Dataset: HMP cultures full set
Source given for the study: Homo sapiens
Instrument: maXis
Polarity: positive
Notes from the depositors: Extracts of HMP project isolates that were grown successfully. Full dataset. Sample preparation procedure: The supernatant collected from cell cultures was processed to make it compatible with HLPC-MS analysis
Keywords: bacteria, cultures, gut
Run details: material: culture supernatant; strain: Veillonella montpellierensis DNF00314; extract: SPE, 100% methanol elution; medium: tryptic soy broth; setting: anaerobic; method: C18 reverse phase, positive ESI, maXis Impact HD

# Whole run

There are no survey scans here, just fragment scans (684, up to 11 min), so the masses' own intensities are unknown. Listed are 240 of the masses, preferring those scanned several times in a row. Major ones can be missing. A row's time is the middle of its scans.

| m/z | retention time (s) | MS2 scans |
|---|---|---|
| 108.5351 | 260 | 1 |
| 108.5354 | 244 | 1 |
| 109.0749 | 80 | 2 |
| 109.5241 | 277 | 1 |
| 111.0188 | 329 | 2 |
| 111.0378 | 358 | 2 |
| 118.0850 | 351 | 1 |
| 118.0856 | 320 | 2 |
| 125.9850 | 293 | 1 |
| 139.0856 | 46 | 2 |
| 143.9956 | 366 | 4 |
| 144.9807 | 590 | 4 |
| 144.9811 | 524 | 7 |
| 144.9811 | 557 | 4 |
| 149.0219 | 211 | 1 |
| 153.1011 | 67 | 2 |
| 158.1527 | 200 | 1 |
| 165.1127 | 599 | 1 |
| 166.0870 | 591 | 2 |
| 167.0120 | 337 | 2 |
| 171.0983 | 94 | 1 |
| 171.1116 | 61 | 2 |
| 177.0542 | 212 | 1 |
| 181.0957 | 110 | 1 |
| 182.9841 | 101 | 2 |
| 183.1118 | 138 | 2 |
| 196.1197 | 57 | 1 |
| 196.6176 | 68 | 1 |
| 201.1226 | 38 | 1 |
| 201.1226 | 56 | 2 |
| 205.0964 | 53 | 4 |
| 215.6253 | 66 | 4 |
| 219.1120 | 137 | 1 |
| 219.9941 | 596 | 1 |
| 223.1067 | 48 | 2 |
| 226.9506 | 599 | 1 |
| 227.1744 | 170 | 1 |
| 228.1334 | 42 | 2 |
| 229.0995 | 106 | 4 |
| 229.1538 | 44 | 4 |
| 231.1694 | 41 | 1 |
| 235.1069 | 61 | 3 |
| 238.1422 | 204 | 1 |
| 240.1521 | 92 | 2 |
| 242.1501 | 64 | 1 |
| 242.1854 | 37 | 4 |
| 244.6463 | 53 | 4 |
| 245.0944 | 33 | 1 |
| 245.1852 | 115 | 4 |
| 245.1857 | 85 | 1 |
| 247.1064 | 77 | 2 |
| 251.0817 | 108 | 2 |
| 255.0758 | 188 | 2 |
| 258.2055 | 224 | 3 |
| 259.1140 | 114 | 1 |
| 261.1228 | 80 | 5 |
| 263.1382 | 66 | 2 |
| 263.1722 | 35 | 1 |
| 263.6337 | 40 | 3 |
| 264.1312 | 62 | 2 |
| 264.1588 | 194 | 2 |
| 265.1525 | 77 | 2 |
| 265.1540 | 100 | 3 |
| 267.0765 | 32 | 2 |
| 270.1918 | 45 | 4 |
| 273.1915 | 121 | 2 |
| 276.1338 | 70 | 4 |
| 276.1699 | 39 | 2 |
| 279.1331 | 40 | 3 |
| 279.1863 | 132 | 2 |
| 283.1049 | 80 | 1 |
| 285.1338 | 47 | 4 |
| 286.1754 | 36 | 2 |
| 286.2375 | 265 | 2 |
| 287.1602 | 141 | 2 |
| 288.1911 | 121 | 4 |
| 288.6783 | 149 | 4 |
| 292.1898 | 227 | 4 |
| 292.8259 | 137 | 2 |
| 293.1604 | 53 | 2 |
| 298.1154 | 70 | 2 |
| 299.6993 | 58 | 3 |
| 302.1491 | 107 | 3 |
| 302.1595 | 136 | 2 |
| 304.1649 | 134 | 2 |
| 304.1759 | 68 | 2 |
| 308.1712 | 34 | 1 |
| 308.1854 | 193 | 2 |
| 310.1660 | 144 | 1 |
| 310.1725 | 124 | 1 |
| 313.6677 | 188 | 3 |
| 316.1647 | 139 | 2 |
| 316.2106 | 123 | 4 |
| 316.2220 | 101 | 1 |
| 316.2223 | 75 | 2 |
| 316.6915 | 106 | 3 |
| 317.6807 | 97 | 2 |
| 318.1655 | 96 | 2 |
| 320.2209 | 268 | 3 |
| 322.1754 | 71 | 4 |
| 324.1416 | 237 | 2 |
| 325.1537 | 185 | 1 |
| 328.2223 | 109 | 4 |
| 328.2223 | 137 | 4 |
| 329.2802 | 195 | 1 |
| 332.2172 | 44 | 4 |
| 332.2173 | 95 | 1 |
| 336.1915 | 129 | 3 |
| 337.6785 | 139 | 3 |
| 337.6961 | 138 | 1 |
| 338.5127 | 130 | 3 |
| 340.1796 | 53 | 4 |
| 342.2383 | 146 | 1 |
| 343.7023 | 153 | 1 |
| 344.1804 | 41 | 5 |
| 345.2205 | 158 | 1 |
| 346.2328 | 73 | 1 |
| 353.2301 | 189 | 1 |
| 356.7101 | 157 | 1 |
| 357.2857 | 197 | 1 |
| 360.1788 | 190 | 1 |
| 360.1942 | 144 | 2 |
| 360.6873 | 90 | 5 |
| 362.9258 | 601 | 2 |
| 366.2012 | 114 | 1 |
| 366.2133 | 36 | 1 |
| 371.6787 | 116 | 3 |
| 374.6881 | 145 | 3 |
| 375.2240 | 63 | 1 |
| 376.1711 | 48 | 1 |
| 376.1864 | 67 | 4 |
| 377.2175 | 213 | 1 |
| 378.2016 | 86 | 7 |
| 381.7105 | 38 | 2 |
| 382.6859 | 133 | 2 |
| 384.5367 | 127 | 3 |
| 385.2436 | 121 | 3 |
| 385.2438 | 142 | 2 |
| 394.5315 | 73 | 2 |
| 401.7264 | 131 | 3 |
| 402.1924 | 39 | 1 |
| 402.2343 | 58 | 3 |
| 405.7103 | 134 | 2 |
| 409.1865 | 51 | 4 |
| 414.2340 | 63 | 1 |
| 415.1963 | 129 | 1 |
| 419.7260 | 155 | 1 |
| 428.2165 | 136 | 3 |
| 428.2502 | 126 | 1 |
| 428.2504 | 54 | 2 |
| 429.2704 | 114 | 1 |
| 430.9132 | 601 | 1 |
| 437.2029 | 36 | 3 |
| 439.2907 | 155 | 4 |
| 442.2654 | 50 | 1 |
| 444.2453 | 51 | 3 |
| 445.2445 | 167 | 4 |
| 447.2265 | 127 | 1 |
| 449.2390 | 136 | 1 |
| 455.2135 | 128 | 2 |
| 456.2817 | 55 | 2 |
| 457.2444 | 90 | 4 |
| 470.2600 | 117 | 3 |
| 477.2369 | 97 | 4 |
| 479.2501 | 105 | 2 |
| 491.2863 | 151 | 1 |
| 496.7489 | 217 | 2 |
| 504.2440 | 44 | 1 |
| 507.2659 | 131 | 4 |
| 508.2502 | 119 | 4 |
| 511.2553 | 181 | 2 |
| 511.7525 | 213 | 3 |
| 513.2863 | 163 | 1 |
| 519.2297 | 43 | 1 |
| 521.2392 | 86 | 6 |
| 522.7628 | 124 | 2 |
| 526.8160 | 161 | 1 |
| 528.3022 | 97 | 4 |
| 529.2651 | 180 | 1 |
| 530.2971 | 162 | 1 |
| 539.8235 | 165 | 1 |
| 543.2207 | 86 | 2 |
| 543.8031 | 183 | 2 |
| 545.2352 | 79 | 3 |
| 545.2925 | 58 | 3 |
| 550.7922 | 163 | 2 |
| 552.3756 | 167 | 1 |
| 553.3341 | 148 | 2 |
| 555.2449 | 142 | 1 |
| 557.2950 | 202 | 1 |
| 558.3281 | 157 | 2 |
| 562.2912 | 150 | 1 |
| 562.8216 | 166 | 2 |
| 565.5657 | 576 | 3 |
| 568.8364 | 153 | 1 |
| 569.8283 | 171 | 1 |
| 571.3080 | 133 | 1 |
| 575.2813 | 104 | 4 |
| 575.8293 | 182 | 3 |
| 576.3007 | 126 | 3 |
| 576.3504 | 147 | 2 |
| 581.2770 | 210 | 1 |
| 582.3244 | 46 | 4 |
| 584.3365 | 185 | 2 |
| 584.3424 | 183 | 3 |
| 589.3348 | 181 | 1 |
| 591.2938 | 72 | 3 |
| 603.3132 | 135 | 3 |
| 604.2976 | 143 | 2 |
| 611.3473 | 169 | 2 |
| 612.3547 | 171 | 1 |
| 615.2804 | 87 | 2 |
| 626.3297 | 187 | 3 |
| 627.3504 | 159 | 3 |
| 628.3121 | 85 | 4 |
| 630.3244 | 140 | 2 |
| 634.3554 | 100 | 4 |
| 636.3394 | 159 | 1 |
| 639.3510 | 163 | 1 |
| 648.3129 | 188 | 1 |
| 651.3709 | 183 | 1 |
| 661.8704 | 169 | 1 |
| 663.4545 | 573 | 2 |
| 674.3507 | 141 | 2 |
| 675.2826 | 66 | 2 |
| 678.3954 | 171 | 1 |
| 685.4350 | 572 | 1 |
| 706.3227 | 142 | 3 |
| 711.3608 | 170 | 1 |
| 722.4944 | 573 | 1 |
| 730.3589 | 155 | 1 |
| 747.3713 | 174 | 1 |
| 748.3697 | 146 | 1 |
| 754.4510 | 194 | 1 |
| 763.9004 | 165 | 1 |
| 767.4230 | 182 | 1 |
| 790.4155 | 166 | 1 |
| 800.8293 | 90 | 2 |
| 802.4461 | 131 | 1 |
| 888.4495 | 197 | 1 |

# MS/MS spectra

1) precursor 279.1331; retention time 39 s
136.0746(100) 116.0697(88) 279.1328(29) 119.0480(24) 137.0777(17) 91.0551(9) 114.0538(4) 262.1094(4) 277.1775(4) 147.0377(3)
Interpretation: C14H18N2O4, [M+H]+: tyrosyl-proline or an isomer (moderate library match). NC(Cc1ccc(O)cc1)C(=O)N1CCCC1C(=O)O. Belongs to Carboxylic acids and derivatives.
Peak formulas, by exact mass:
- 91.0551 = C7H7+ (C7H12N2O4 lost)
- 114.0538 = C5H8NO2+ (C9H11NO2 lost)
- 116.0697 = C5H10NO2+ (C9H9NO2 lost)
- 119.0480 = C8H7O+ (C6H12N2O3 lost)
- 136.0746 = C8H10NO+ (C6H9NO3 lost)
- 279.1328 = precursor

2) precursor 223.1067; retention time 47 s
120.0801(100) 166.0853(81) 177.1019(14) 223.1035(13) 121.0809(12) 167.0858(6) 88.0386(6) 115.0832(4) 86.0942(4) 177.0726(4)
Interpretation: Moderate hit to Glycyl-L-phenylalanine, NCC(=O)NC(Cc1ccccc1)C(=O)O; C11H14N2O3 as [M+H]+. The formula is firmer than the structure. (Organic acids and derivatives / Carboxylic acids and derivatives).
Peak formulas, by exact mass:
- 166.0853 = C9H12NO2+ (C2H3NO lost)
- 177.1019 = C10H13N2O+ (CH2O2 lost)

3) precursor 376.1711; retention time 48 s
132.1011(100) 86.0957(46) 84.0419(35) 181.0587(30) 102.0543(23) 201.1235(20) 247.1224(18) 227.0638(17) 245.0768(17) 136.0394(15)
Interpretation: Tentatively Glu-Asp-Ile, CCC(C)C(NC(=O)C(CC(=O)O)NC(=O)C(N)CCC(=O)O)C(=O)O or a related isomer (C15H25N3O8, [M+H]+). (p = 0.51). Likely class: Polypeptides.
Chance of each structure for C15H25N3O8 [M+H]+:
- Glu-Asp-Ile, CCC(C)C(NC(=O)C(CC(=O)O)NC(=O)C(N)CCC(=O)O)C(=O)O, p=28%
- Glu-Asp-Leu, CC(C)CC(NC(=O)C(CC(=O)O)NC(=O)C(N)CCC(=O)O)C(=O)O, p=5%
- other, p=67%
Peak formulas, by exact mass:
- 86.0957 = C5H12N+
- 102.0543 = C4H8NO2+
- 132.1011 = C6H14NO2+
- 136.0394 = C7H6NO2+
- 201.1235 = C9H17N2O3+ (C6H9NO5 lost)
- 245.0768 = C9H13N2O6+ (C6H13NO2 lost)

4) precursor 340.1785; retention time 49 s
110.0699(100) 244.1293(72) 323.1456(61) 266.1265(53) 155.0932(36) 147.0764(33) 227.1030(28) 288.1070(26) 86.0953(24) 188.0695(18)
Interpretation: [M+H]+ of C18H21N5O2; best candidate, uncertain: Alogliptin, Cn1c(=O)cc(N2CCCC(N)C2)n(Cc2ccccc2C#N)c1=O. A better scan would help confirm this. (p = 0.51).
Chance of each structure for C18H21N5O2 [M+H]+:
- Alogliptin, Cn1c(=O)cc(N2CCCC(N)C2)n(Cc2ccccc2C#N)c1=O, p=51%
- other, p=49%
Peak formulas, by exact mass:
- 86.0953 = C5H12N+
- 110.0699 = C5H8N3+
- 155.0932 = C6H11N4O+ (C12H11NO lost)
- 188.0695 = C11H10NO2+ (C7H12N4 lost)
- 227.1030 = C13H13N3O+•
- 244.1293 = C13H16N4O+•
- 266.1265 = C16H16N3O+ (C2H6N2O lost)

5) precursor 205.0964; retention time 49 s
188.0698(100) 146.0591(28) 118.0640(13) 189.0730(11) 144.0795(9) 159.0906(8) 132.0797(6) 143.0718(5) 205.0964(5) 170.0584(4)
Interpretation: [M+H]+ of Tryptophan (C11H12N2O2); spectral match. NC(Cc1c[nH]c2ccccc12)C(=O)O Could also be O=C(O)CNCc1c[nH]c2ccccc12. Compound class: Organoheterocyclic compounds > Indoles and derivatives.
Peak formulas, by exact mass:
- 118.0640 = C8H8N+ (C3H5NO2 lost)
- 132.0797 = C9H10N+ (C2H3NO2 lost)
- 144.0795 = C10H10N+ (CH3NO2 lost)
- 146.0591 = C9H8NO+ (C2H5NO lost)
- 159.0906 = C10H11N2+ (CH2O2 lost)
- 170.0584 = C11H8NO+ (H2O + NH3 lost)
- 188.0698 = C11H10NO2+ (NH3 lost)
- 205.0964 = precursor

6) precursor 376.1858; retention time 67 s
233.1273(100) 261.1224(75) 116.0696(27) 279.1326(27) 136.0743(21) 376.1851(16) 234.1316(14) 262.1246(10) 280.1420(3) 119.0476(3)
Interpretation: Likely Pro-Tyr-Pro, O=C(NC(Cc1ccc(O)cc1)C(=O)N1CCCC1C(=O)O)C1CCCN1 or a close isomer (C19H25N3O5, [M+H]+). (p = 0.74).
Peak formulas, by exact mass:
- 116.0696 = C5H10NO2+
- 136.0743 = C8H10NO+
- 233.1273 = C13H17N2O2+ (C6H9NO3 lost)
- 261.1224 = C14H17N2O3+ (C5H9NO2 lost)
- 279.1326 = C14H19N2O4+ (C5H7NO lost)
- 376.1851 = precursor

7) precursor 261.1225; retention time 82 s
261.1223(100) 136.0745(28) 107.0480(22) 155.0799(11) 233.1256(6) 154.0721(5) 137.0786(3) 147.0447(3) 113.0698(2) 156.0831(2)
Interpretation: C14H16N2O3, [M+H]+: cyclo(tyrosyl-prolyl) or an isomer (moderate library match). O=C1C(Cc2ccc(O)cc2)N=C(O)C2CCCN12. Class: Organic acids and derivatives > Carboxylic acids and derivatives.
Peak formulas, by exact mass:
- 107.0480 = C7H7O+ (C7H10N2O2 lost)
- 113.0698 = C5H9N2O+ (C9H8O2 lost)
- 136.0745 = C8H10NO+ (C6H7NO2 lost)
- 147.0447 = C9H7O2+ (C5H10N2O lost)
- 154.0721 = C7H10N2O2+•
- 155.0799 = C7H11N2O2+ (C7H6O lost)
- 261.1223 = precursor

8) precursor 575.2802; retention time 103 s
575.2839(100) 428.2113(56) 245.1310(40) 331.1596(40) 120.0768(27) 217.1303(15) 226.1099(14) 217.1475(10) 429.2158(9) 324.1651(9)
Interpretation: Likely NC(=O)CCC(NC(=O)C1CCCN1C(=O)C1CCCN1C(=O)C(N)Cc1ccccc1)C(=O)NC(CO)C(=O)O or a close isomer (C27H38N6O8, [M+H]+). (p = 0.73). Likely class: Polypeptides. A better scan would help confirm this.
Peak formulas, by exact mass:
- 226.1099 = C14H14N2O+•
- 245.1310 = C19H17+
- 331.1596 = C13H23N4O6+
- 428.2113 = C18H30N5O7+ (C9H9NO lost)
- 575.2839 = precursor

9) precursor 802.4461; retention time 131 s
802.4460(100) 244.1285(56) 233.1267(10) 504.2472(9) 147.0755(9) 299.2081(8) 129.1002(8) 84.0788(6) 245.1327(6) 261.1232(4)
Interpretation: Tentatively CC(NC(=O)C(N)CCCCN)C(=O)NC(C(=O)N1CCCC1C(=O)NC(Cc1ccc(O)cc1)C(=O)N1CCCC1C(=O)NC(CCC(N)=O)C(=O)O)C(C)C or a related isomer (C38H59N9O10, [M+H]+). (p = 0.56). Likely class: Carboxylic acids and derivatives.
Peak formulas, by exact mass:
- 147.0755 = C5H11N2O3+
- 261.1232 = C14H17N2O3+
- 299.2081 = C14H27N4O3+
- 802.4460 = precursor

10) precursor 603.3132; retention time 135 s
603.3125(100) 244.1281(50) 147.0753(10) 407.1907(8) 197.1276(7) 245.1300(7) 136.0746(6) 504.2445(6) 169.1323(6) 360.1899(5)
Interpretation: Likely CC(C)C(N)C(=O)N1CCCC1C(=O)NC(Cc1ccc(O)cc1)C(=O)N1CCCC1C(=O)NC(CCC(N)=O)C(=O)O or a close isomer (C29H42N6O8, [M+H]+). (p = 0.77). Likely class: Polypeptides.
Peak formulas, by exact mass:
- 136.0746 = C8H10NO+
- 147.0753 = C5H11N2O3+
- 169.1323 = C9H17N2O+
- 197.1276 = C10H17N2O2+
- 244.1281 = C10H18N3O4+
- 360.1899 = C19H26N3O4+
- 407.1907 = C19H27N4O6+ (C10H16N2O2 lost)
- 504.2445 = C24H34N5O7+ (C5H9NO lost)
- 603.3125 = precursor

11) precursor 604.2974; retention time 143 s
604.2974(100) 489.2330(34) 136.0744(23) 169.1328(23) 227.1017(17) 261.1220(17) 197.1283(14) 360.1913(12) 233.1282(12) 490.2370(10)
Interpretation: Likely beta-casochemotide-1, CC(C)C(NC(=O)C1CCCN1C(=O)C(N)Cc1ccc(O)cc1)C(=O)NC(CCC(=O)O)C(=O)N1CCCC1C(=O)O or a close isomer (C29H41N5O9, [M+H]+). (p = 0.78). Likely class: Polypeptides.
Peak formulas, by exact mass:
- 136.0744 = C8H10NO+
- 169.1328 = C9H17N2O+
- 197.1283 = C10H17N2O2+
- 227.1017 = C10H15N2O4+
- 233.1282 = C13H17N2O2+
- 261.1220 = C14H17N2O3+
- 360.1913 = C19H26N3O4+
- 489.2330 = C24H33N4O7+ (C5H9NO2 lost)
- 604.2974 = precursor

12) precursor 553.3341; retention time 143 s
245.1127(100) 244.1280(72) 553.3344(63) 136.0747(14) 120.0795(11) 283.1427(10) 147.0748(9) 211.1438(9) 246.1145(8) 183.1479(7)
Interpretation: Tentatively CC(C)CC(N)C(=O)N1CCCC1C(=O)NC(C(=O)N1CCCC1C(=O)NC(CCC(N)=O)C(=O)O)C(C)C or a related isomer (C26H44N6O7, [M+H]+). (p = 0.58).
Peak formulas, by exact mass:
- 136.0747 = C8H10NO+
- 183.1479 = C10H19N2O+
- 211.1438 = C11H19N2O2+
- 244.1280 = C10H18N3O4+
- 283.1427 = C17H19N2O2+
- 553.3344 = precursor

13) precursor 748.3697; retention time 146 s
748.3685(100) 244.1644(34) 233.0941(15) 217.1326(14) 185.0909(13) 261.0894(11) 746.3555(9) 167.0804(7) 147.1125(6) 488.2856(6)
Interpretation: Likely CSCCC(NC(=O)C(N)CCC(=O)O)C(=O)N1CCCC1C(=O)NC(Cc1ccccc1)C(=O)N1CCCC1C(=O)NC(CCCCN)C(=O)O or a close isomer (C35H53N7O9S, [M+H]+). (p = 0.75). Likely class: Polypeptides.
Peak formulas, by exact mass:
- 147.1125 = C6H15N2O2+
- 167.0804 = C8H11N2O2+
- 185.0909 = C8H13N2O3+
- 217.1326 = C13H17N2O+
- 244.1644 = C11H22N3O3+
- 748.3685 = precursor

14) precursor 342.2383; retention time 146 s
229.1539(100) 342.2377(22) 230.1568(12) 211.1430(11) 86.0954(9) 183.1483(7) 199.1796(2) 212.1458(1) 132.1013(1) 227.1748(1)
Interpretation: [M+H]+ of diprotin A (C17H31N3O4); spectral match. CCC(C)C(N)C(=O)N1CCCC1C(=O)NC(C(=O)O)C(C)CC Isomers are not excluded. Class: Carboxylic acids and derivatives.
Peak formulas, by exact mass:
- 86.0954 = C5H12N+
- 132.1013 = C6H14NO2+
- 183.1483 = C10H19N2O+ (C7H13NO3 lost)
- 211.1430 = C11H19N2O2+ (C6H13NO2 lost)
- 229.1539 = C11H21N2O3+ (C6H11NO lost)
- 342.2377 = precursor

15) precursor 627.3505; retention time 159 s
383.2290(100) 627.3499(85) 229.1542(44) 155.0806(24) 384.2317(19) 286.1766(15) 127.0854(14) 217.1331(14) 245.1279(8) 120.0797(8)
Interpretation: Likely Isoleucine, L-prolyl-phenylalanyl-prolylglycyl-prolyl-, CCC(C)C(NC(=O)C1CCCN1C(=O)CNC(=O)C1CCCN1C(=O)C(Cc1ccccc1)NC(=O)C1CCCN1)C(=O)O or a close isomer (C32H46N6O7, [M+H]+). (p = 0.71). Likely class: Polypeptides.
Peak formulas, by exact mass:
- 127.0854 = C6H11N2O+
- 155.0806 = C7H11N2O2+
- 217.1331 = C13H17N2O+
- 229.1542 = C11H21N2O3+
- 245.1279 = C14H17N2O2+
- 627.3499 = precursor

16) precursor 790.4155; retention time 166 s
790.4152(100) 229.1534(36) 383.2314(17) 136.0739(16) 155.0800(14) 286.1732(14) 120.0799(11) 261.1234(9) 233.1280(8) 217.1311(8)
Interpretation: Likely CCC(C)C(NC(=O)C1CCCN1C(=O)CNC(=O)C1CCCN1C(=O)C(Cc1ccccc1)NC(=O)C1CCCN1C(=O)C(N)Cc1ccc(O)cc1)C(=O)O or a close isomer (C41H55N7O9, [M+H]+). (p = 0.72).
Peak formulas, by exact mass:
- 136.0739 = C6H8N4+•
- 229.1534 = C11H21N2O3+
- 233.1280 = C13H17N2O2+
- 261.1234 = C14H17N2O3+
- 383.2314 = C23H31N2O3+
- 790.4152 = precursor

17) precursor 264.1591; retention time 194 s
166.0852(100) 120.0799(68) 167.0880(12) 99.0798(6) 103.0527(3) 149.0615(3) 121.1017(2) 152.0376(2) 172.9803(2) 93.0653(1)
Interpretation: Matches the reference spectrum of Phe-C6:0. Formula C15H21NO3, ion [M+H]+, structure CCCCCC(=O)NC(Cc1ccccc1)C(=O)O.
Peak formulas, by exact mass:
- 99.0798 = C6H11O+ from *C(=O)CCCCC
- 103.0527 = C8H7+ (C7H15NO3 lost)
- 166.0852 = C9H12NO2+ from *NC(Cc1ccccc1)C(=O)O

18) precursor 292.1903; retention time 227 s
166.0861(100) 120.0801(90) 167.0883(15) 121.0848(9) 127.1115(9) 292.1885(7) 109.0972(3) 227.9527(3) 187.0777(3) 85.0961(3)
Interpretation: Likely Phe-C8:0, CCCCCCCC(=O)NC(Cc1ccccc1)C(=O)O or a close isomer (C17H25NO3, [M+H]+). (p = 0.70). Likely class: Carboxylic acids and derivatives. A better scan would help confirm this.
Chance of each structure for C17H25NO3 [M+H]+:
- Phe-C8:0, CCCCCCCC(=O)NC(Cc1ccccc1)C(=O)O, p=38%
- other, p=62%
Peak formulas, by exact mass:
- 127.1115 = C8H15O+ (C9H11NO2 lost)
- 166.0861 = C9H12NO2+ (C8H14O lost)
- 292.1885 = precursor

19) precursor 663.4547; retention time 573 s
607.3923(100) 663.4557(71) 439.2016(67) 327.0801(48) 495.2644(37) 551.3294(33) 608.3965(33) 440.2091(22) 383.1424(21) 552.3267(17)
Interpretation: Level 3: C42H63O4P | [M+H]+ | Tris(2,4-di-tert-butylphenyl)phosphate or isomer | CC(C)(C)c1ccc(OP(=O)(Oc2ccc(C(C)(C)C)cc2C(C)(C)C)Oc2ccc(C(C)(C)C)cc2C(C)(C)C)c(C(C)(C)C)c1. Compound class: Organic acids and derivatives > Organic phosphoric acids and derivatives.
Peak formulas, by exact mass:
- 383.1424 = C22H24O4P+
- 439.2016 = C26H32O4P+
- 440.2091 = C26H33O4P+•
- 495.2644 = C30H40O4P+ (C12H24 lost)
- 551.3294 = C34H48O4P+ (C8H16 lost)
- 607.3923 = C38H56O4P+ (C4H8 lost)
- 663.4557 = precursor

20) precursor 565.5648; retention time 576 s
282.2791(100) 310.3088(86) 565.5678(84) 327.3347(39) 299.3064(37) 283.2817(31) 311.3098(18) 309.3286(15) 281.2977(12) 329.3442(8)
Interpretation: Likely N-[2-(hexadecanoylamino)ethyl]octadecanamide, CCCCCCCCCCCCCCCCCC(=O)NCCNC(=O)CCCCCCCCCCCCCCC or a close isomer (C36H72N2O2, [M+H]+). (p = 0.74). Likely class: Fatty Acyls. A better scan would help confirm this.
Peak formulas, by exact mass:
- 282.2791 = C18H36NO+
- 299.3064 = C18H39N2O+
- 310.3088 = C20H40NO+
- 327.3347 = C20H43N2O+
- 565.5678 = precursor

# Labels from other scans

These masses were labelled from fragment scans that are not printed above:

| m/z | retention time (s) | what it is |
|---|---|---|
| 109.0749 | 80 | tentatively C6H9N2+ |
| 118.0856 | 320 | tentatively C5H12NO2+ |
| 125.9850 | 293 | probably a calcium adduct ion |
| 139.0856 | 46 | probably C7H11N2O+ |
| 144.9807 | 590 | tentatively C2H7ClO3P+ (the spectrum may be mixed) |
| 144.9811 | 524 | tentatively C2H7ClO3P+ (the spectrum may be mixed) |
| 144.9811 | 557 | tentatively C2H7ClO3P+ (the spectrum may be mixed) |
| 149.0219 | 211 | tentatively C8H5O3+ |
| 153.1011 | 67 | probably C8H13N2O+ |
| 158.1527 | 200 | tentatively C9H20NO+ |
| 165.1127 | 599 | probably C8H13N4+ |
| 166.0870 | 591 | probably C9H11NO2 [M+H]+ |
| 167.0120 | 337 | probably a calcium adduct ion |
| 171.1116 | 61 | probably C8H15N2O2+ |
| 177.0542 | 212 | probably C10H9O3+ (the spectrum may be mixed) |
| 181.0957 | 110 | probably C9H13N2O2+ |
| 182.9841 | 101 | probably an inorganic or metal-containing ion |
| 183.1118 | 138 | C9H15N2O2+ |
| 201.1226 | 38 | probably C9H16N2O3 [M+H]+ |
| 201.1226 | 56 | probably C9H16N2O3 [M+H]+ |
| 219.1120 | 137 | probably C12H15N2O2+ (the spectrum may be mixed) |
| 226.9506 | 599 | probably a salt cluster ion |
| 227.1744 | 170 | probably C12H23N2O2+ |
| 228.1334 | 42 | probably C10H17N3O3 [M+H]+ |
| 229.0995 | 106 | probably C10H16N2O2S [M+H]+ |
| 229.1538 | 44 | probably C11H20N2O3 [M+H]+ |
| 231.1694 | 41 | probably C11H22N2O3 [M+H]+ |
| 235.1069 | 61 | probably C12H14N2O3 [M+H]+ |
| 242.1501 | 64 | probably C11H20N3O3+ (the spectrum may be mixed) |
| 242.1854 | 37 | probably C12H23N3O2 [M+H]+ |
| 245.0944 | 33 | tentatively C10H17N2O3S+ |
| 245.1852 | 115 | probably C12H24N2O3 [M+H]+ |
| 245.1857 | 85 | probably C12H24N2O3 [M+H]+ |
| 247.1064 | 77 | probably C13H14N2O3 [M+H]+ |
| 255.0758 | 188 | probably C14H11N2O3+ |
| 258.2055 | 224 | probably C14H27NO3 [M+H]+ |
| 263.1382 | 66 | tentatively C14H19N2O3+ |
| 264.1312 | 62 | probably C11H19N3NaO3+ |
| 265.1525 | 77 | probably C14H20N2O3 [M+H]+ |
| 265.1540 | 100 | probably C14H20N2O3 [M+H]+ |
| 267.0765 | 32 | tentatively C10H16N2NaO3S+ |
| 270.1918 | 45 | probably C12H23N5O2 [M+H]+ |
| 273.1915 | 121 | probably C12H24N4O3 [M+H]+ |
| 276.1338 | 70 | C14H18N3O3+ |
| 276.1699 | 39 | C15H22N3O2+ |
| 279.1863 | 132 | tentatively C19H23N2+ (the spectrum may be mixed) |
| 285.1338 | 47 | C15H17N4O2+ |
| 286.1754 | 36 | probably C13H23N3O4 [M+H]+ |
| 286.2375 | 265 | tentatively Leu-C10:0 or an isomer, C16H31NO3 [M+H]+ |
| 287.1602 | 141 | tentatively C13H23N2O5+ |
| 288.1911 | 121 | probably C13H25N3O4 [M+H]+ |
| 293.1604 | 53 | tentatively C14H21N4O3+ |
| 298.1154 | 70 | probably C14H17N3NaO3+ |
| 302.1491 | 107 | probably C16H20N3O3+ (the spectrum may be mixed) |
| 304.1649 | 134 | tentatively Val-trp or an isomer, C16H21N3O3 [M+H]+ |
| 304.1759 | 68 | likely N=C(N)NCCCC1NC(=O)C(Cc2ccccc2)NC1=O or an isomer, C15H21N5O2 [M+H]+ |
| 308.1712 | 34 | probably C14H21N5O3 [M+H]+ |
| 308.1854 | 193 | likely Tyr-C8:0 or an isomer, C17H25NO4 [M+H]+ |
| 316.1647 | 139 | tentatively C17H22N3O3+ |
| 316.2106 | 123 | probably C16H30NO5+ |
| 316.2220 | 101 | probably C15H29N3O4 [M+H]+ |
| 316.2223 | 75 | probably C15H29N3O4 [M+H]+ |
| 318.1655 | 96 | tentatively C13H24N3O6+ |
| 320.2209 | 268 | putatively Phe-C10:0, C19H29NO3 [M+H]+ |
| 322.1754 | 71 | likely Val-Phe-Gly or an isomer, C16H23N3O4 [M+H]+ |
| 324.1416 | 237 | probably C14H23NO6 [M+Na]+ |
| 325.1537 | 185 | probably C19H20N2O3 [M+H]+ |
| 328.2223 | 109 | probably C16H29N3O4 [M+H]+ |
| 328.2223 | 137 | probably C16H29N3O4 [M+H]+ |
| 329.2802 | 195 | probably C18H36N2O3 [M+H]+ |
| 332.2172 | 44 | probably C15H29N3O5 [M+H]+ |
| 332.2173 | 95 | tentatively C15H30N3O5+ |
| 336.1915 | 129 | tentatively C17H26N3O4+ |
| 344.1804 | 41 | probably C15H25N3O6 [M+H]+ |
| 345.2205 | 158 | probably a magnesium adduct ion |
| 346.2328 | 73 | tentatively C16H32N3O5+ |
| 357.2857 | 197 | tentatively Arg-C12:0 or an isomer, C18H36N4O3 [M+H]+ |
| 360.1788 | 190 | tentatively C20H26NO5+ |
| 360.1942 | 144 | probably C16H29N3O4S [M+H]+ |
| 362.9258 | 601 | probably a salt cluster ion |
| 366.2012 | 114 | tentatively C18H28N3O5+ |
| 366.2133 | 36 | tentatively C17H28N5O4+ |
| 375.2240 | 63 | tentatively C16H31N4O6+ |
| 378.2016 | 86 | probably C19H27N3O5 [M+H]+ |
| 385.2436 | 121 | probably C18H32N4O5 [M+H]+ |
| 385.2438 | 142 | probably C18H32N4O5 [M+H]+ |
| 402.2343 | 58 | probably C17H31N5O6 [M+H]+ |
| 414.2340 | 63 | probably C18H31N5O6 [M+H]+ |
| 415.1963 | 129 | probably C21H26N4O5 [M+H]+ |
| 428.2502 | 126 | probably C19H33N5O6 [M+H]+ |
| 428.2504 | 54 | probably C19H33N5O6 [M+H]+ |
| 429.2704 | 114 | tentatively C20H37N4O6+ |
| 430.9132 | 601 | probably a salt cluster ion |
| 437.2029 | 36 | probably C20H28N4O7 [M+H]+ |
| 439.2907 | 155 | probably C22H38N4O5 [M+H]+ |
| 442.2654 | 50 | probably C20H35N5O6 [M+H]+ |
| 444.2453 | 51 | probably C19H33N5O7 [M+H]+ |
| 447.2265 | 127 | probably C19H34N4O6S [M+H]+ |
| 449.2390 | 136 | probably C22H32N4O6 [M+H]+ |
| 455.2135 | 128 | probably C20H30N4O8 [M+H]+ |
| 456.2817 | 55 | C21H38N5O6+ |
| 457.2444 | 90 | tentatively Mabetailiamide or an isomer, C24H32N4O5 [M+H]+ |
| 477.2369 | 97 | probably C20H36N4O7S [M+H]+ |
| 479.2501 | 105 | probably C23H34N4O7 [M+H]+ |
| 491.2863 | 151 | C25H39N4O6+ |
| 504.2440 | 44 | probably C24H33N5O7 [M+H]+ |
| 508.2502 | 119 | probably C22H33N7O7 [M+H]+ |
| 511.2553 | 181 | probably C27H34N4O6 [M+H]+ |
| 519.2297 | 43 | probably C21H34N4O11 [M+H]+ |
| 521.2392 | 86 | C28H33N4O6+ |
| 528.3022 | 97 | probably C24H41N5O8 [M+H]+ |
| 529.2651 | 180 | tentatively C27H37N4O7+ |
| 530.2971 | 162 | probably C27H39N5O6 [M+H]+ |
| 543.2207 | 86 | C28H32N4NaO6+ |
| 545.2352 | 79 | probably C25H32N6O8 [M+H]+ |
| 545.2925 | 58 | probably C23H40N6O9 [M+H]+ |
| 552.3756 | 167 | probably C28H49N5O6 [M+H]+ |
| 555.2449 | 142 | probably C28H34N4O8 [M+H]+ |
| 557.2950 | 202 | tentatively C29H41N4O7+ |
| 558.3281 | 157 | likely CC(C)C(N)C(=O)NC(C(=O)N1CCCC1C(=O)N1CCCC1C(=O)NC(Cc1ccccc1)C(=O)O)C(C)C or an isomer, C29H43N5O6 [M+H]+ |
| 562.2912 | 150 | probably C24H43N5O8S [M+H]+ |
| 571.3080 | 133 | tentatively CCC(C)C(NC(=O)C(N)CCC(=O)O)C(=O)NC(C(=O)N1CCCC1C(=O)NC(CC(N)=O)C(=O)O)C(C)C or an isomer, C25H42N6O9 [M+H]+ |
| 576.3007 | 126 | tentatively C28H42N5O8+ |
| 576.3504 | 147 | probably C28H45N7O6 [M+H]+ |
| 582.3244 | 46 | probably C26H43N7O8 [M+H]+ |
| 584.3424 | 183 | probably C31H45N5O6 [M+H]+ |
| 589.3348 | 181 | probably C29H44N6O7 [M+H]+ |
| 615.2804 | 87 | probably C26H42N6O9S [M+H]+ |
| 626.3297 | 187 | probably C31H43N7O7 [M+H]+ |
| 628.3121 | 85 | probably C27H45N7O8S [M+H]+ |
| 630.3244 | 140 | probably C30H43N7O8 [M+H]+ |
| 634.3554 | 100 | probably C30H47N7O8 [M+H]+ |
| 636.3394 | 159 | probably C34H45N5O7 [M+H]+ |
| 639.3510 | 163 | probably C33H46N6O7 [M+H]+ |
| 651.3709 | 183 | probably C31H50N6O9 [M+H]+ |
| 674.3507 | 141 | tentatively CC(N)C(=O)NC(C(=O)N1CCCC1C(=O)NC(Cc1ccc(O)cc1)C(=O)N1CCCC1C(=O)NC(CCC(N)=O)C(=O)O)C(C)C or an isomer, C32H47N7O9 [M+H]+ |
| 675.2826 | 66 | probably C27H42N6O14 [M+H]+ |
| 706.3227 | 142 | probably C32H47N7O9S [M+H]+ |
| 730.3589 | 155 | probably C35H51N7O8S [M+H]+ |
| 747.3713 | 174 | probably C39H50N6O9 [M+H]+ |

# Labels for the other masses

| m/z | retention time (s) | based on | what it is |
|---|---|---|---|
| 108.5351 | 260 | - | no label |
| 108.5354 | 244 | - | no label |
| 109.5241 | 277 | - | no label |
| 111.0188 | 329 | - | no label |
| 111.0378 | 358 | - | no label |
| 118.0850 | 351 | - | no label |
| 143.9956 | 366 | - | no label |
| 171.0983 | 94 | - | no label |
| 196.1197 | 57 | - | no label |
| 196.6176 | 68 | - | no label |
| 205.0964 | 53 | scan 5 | putatively Tryptophan or an isomer, C11H12N2O2 [M+H]+ |
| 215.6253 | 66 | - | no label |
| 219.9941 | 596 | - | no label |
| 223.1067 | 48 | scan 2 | tentatively Glycyl-L-phenylalanine or an isomer, C11H14N2O3 [M+H]+ |
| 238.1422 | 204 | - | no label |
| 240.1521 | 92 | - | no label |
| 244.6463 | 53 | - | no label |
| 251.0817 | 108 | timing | probably [M+Na]+ of the molecule that gives 229.0995 (C10H16N2O2S) |
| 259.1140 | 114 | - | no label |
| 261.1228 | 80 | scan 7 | tentatively cyclo(tyrosyl-prolyl) or an isomer, C14H16N2O3 [M+H]+ |
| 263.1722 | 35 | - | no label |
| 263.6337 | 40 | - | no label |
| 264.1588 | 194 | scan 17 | putatively Phe-C6:0, C15H21NO3 [M+H]+ |
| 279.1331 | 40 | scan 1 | tentatively tyrosyl-proline or an isomer, C14H18N2O4 [M+H]+ |
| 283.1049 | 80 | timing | probably [M+Na]+ of the molecule that gives 261.1228 (tentatively cyclo(tyrosyl-prolyl) or an isomer) |
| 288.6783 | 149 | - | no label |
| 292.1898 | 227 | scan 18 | likely Phe-C8:0 or an isomer, C17H25NO3 [M+H]+ |
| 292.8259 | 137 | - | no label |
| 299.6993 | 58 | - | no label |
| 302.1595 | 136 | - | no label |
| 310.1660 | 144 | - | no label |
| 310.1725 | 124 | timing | probably [M+Na]+ of the molecule that gives 288.1911 (C13H25N3O4) |
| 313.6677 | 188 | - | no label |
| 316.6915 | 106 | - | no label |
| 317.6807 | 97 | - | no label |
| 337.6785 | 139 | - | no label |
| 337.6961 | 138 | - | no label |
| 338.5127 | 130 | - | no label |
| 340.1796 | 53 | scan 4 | tentatively Alogliptin, C18H21N5O2 [M+H]+ |
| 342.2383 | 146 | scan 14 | putatively diprotin A or an isomer, C17H31N3O4 [M+H]+ |
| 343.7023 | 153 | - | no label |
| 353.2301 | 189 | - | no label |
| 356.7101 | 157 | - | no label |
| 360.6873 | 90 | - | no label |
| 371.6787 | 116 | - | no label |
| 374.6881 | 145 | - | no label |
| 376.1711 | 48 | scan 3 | tentatively Glu-Asp-Ile or an isomer, C15H25N3O8 [M+H]+ |
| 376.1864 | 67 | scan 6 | likely Pro-Tyr-Pro or an isomer, C19H25N3O5 [M+H]+ |
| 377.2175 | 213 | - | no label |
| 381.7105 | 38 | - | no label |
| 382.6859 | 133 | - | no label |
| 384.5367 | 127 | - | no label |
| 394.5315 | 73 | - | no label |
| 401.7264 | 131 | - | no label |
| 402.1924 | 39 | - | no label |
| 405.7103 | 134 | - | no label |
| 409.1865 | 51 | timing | probably [2M+H]+ of the molecule that gives 205.0964 (putatively Tryptophan or an isomer) |
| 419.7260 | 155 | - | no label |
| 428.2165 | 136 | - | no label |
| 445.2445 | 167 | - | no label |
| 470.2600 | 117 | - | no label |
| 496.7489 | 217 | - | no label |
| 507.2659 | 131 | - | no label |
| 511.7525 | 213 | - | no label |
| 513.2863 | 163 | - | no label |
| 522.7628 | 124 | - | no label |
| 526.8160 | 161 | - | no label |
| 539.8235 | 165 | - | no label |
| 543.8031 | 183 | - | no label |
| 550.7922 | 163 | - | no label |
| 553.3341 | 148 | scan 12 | tentatively CC(C)CC(N)C(=O)N1CCCC1C(=O)NC(C(=O)N1CCCC1C(=O)NC(CCC(N)=O)C(=O)O)C(C)C or an isomer, C26H44N6O7 [M+H]+ |
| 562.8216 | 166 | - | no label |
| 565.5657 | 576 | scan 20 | likely N-[2-(hexadecanoylamino)ethyl]octadecanamide or an isomer, C36H72N2O2 [M+H]+, usually a lab contaminant |
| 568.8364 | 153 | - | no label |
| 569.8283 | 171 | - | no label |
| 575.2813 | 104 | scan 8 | likely NC(=O)CCC(NC(=O)C1CCCN1C(=O)C1CCCN1C(=O)C(N)Cc1ccccc1)C(=O)NC(CO)C(=O)O or an isomer, C27H38N6O8 [M+H]+ |
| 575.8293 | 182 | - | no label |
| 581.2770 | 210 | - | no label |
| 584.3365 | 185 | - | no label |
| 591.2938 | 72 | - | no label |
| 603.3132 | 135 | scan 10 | likely CC(C)C(N)C(=O)N1CCCC1C(=O)NC(Cc1ccc(O)cc1)C(=O)N1CCCC1C(=O)NC(CCC(N)=O)C(=O)O or an isomer, C29H42N6O8 [M+H]+ |
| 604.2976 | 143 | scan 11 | likely beta-casochemotide-1 or an isomer, C29H41N5O9 [M+H]+ |
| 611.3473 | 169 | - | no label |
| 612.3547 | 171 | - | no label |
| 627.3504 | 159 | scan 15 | likely Isoleucine, L-prolyl-phenylalanyl-prolylglycyl-prolyl- or an isomer, C32H46N6O7 [M+H]+ |
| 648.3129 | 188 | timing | probably [M+Na]+ of the molecule that gives 626.3297 (C31H43N7O7) |
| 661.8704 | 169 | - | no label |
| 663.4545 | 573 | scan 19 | tentatively Tris(2,4-di-tert-butylphenyl)phosphate or an isomer, C42H63O4P [M+H]+, usually a lab contaminant |
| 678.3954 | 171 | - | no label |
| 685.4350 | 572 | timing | probably [M+Na]+ of the molecule that gives 663.4545 (tentatively Tris(2,4-di-tert-butylphenyl)phosphate or an isomer), usually a lab contaminant |
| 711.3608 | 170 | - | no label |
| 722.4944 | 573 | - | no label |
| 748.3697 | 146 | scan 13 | likely CSCCC(NC(=O)C(N)CCC(=O)O)C(=O)N1CCCC1C(=O)NC(Cc1ccccc1)C(=O)N1CCCC1C(=O)NC(CCCCN)C(=O)O or an isomer, C35H53N7O9S [M+H]+ |
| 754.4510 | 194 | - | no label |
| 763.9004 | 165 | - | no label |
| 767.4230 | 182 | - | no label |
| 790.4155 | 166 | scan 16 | likely CCC(C)C(NC(=O)C1CCCN1C(=O)CNC(=O)C1CCCN1C(=O)C(Cc1ccccc1)NC(=O)C1CCCN1C(=O)C(N)Cc1ccc(O)cc1)C(=O)O or an isomer, C41H55N7O9 [M+H]+ |
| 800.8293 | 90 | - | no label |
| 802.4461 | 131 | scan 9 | tentatively CC(NC(=O)C(N)CCCCN)C(=O)NC(C(=O)N1CCCC1C(=O)NC(Cc1ccc(O)cc1)C(=O)N1CCCC1C(=O)NC(CCC(N)=O)C(=O)O)C(C)C or an isomer, C38H59N9O10 [M+H]+ |
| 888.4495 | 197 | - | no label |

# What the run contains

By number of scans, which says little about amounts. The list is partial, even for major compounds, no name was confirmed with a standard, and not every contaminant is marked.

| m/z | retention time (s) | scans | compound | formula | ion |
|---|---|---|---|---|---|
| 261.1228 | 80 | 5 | tentatively cyclo(tyrosyl-prolyl) or an isomer | C14H16N2O3 | [M+H]+ |
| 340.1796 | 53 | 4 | tentatively Alogliptin | C18H21N5O2 | [M+H]+ |
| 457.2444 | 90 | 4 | tentatively Mabetailiamide or an isomer | C24H32N4O5 | [M+H]+ |
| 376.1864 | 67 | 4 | likely Pro-Tyr-Pro or an isomer | C19H25N3O5 | [M+H]+ |
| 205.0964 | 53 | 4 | putatively Tryptophan or an isomer | C11H12N2O2 | [M+H]+ |
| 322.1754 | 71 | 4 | likely Val-Phe-Gly or an isomer | C16H23N3O4 | [M+H]+ |
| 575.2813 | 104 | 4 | likely NC(=O)CCC(NC(=O)C1CCCN1C(=O)C1CCCN1C(=O)C(N)Cc1ccccc1)C(=O)NC(CO)C(=O)O or an isomer | C27H38N6O8 | [M+H]+ |
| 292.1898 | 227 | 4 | likely Phe-C8:0 or an isomer | C17H25NO3 | [M+H]+ |
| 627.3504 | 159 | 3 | likely Isoleucine, L-prolyl-phenylalanyl-prolylglycyl-prolyl- or an isomer | C32H46N6O7 | [M+H]+ |
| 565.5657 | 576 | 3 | likely N-[2-(hexadecanoylamino)ethyl]octadecanamide or an isomer, usually a lab contaminant | C36H72N2O2 | [M+H]+ |
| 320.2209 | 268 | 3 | putatively Phe-C10:0 | C19H29NO3 | [M+H]+ |
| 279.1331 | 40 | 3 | tentatively tyrosyl-proline or an isomer | C14H18N2O4 | [M+H]+ |
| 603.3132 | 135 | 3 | likely CC(C)C(N)C(=O)N1CCCC1C(=O)NC(Cc1ccc(O)cc1)C(=O)N1CCCC1C(=O)NC(CCC(N)=O)C(=O)O or an isomer | C29H42N6O8 | [M+H]+ |
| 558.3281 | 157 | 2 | likely CC(C)C(N)C(=O)NC(C(=O)N1CCCC1C(=O)N1CCCC1C(=O)NC(Cc1ccccc1)C(=O)O)C(C)C or an isomer | C29H43N5O6 | [M+H]+ |
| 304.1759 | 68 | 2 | likely N=C(N)NCCCC1NC(=O)C(Cc2ccccc2)NC1=O or an isomer | C15H21N5O2 | [M+H]+ |
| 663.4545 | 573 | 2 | tentatively Tris(2,4-di-tert-butylphenyl)phosphate or an isomer, usually a lab contaminant | C42H63O4P | [M+H]+ |
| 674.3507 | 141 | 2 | tentatively CC(N)C(=O)NC(C(=O)N1CCCC1C(=O)NC(Cc1ccc(O)cc1)C(=O)N1CCCC1C(=O)NC(CCC(N)=O)C(=O)O)C(C)C or an isomer | C32H47N7O9 | [M+H]+ |
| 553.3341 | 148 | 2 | tentatively CC(C)CC(N)C(=O)N1CCCC1C(=O)NC(C(=O)N1CCCC1C(=O)NC(CCC(N)=O)C(=O)O)C(C)C or an isomer | C26H44N6O7 | [M+H]+ |
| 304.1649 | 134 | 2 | tentatively Val-trp or an isomer | C16H21N3O3 | [M+H]+ |
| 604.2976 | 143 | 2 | likely beta-casochemotide-1 or an isomer | C29H41N5O9 | [M+H]+ |
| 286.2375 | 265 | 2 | tentatively Leu-C10:0 or an isomer | C16H31NO3 | [M+H]+ |
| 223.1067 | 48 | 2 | tentatively Glycyl-L-phenylalanine or an isomer | C11H14N2O3 | [M+H]+ |
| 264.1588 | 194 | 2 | putatively Phe-C6:0 | C15H21NO3 | [M+H]+ |
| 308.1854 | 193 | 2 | likely Tyr-C8:0 or an isomer | C17H25NO4 | [M+H]+ |
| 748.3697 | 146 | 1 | likely CSCCC(NC(=O)C(N)CCC(=O)O)C(=O)N1CCCC1C(=O)NC(Cc1ccccc1)C(=O)N1CCCC1C(=O)NC(CCCCN)C(=O)O or an isomer | C35H53N7O9S | [M+H]+ |
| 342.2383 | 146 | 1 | putatively diprotin A or an isomer | C17H31N3O4 | [M+H]+ |
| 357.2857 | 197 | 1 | tentatively Arg-C12:0 or an isomer | C18H36N4O3 | [M+H]+ |
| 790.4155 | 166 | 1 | likely CCC(C)C(NC(=O)C1CCCN1C(=O)CNC(=O)C1CCCN1C(=O)C(Cc1ccccc1)NC(=O)C1CCCN1C(=O)C(N)Cc1ccc(O)cc1)C(=O)O or an isomer | C41H55N7O9 | [M+H]+ |
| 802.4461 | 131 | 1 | tentatively CC(NC(=O)C(N)CCCCN)C(=O)NC(C(=O)N1CCCC1C(=O)NC(Cc1ccc(O)cc1)C(=O)N1CCCC1C(=O)NC(CCC(N)=O)C(=O)O)C(C)C or an isomer | C38H59N9O10 | [M+H]+ |
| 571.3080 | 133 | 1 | tentatively CCC(C)C(NC(=O)C(N)CCC(=O)O)C(=O)NC(C(=O)N1CCCC1C(=O)NC(CC(N)=O)C(=O)O)C(C)C or an isomer | C25H42N6O9 | [M+H]+ |
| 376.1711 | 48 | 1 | tentatively Glu-Asp-Ile or an isomer | C15H25N3O8 | [M+H]+ |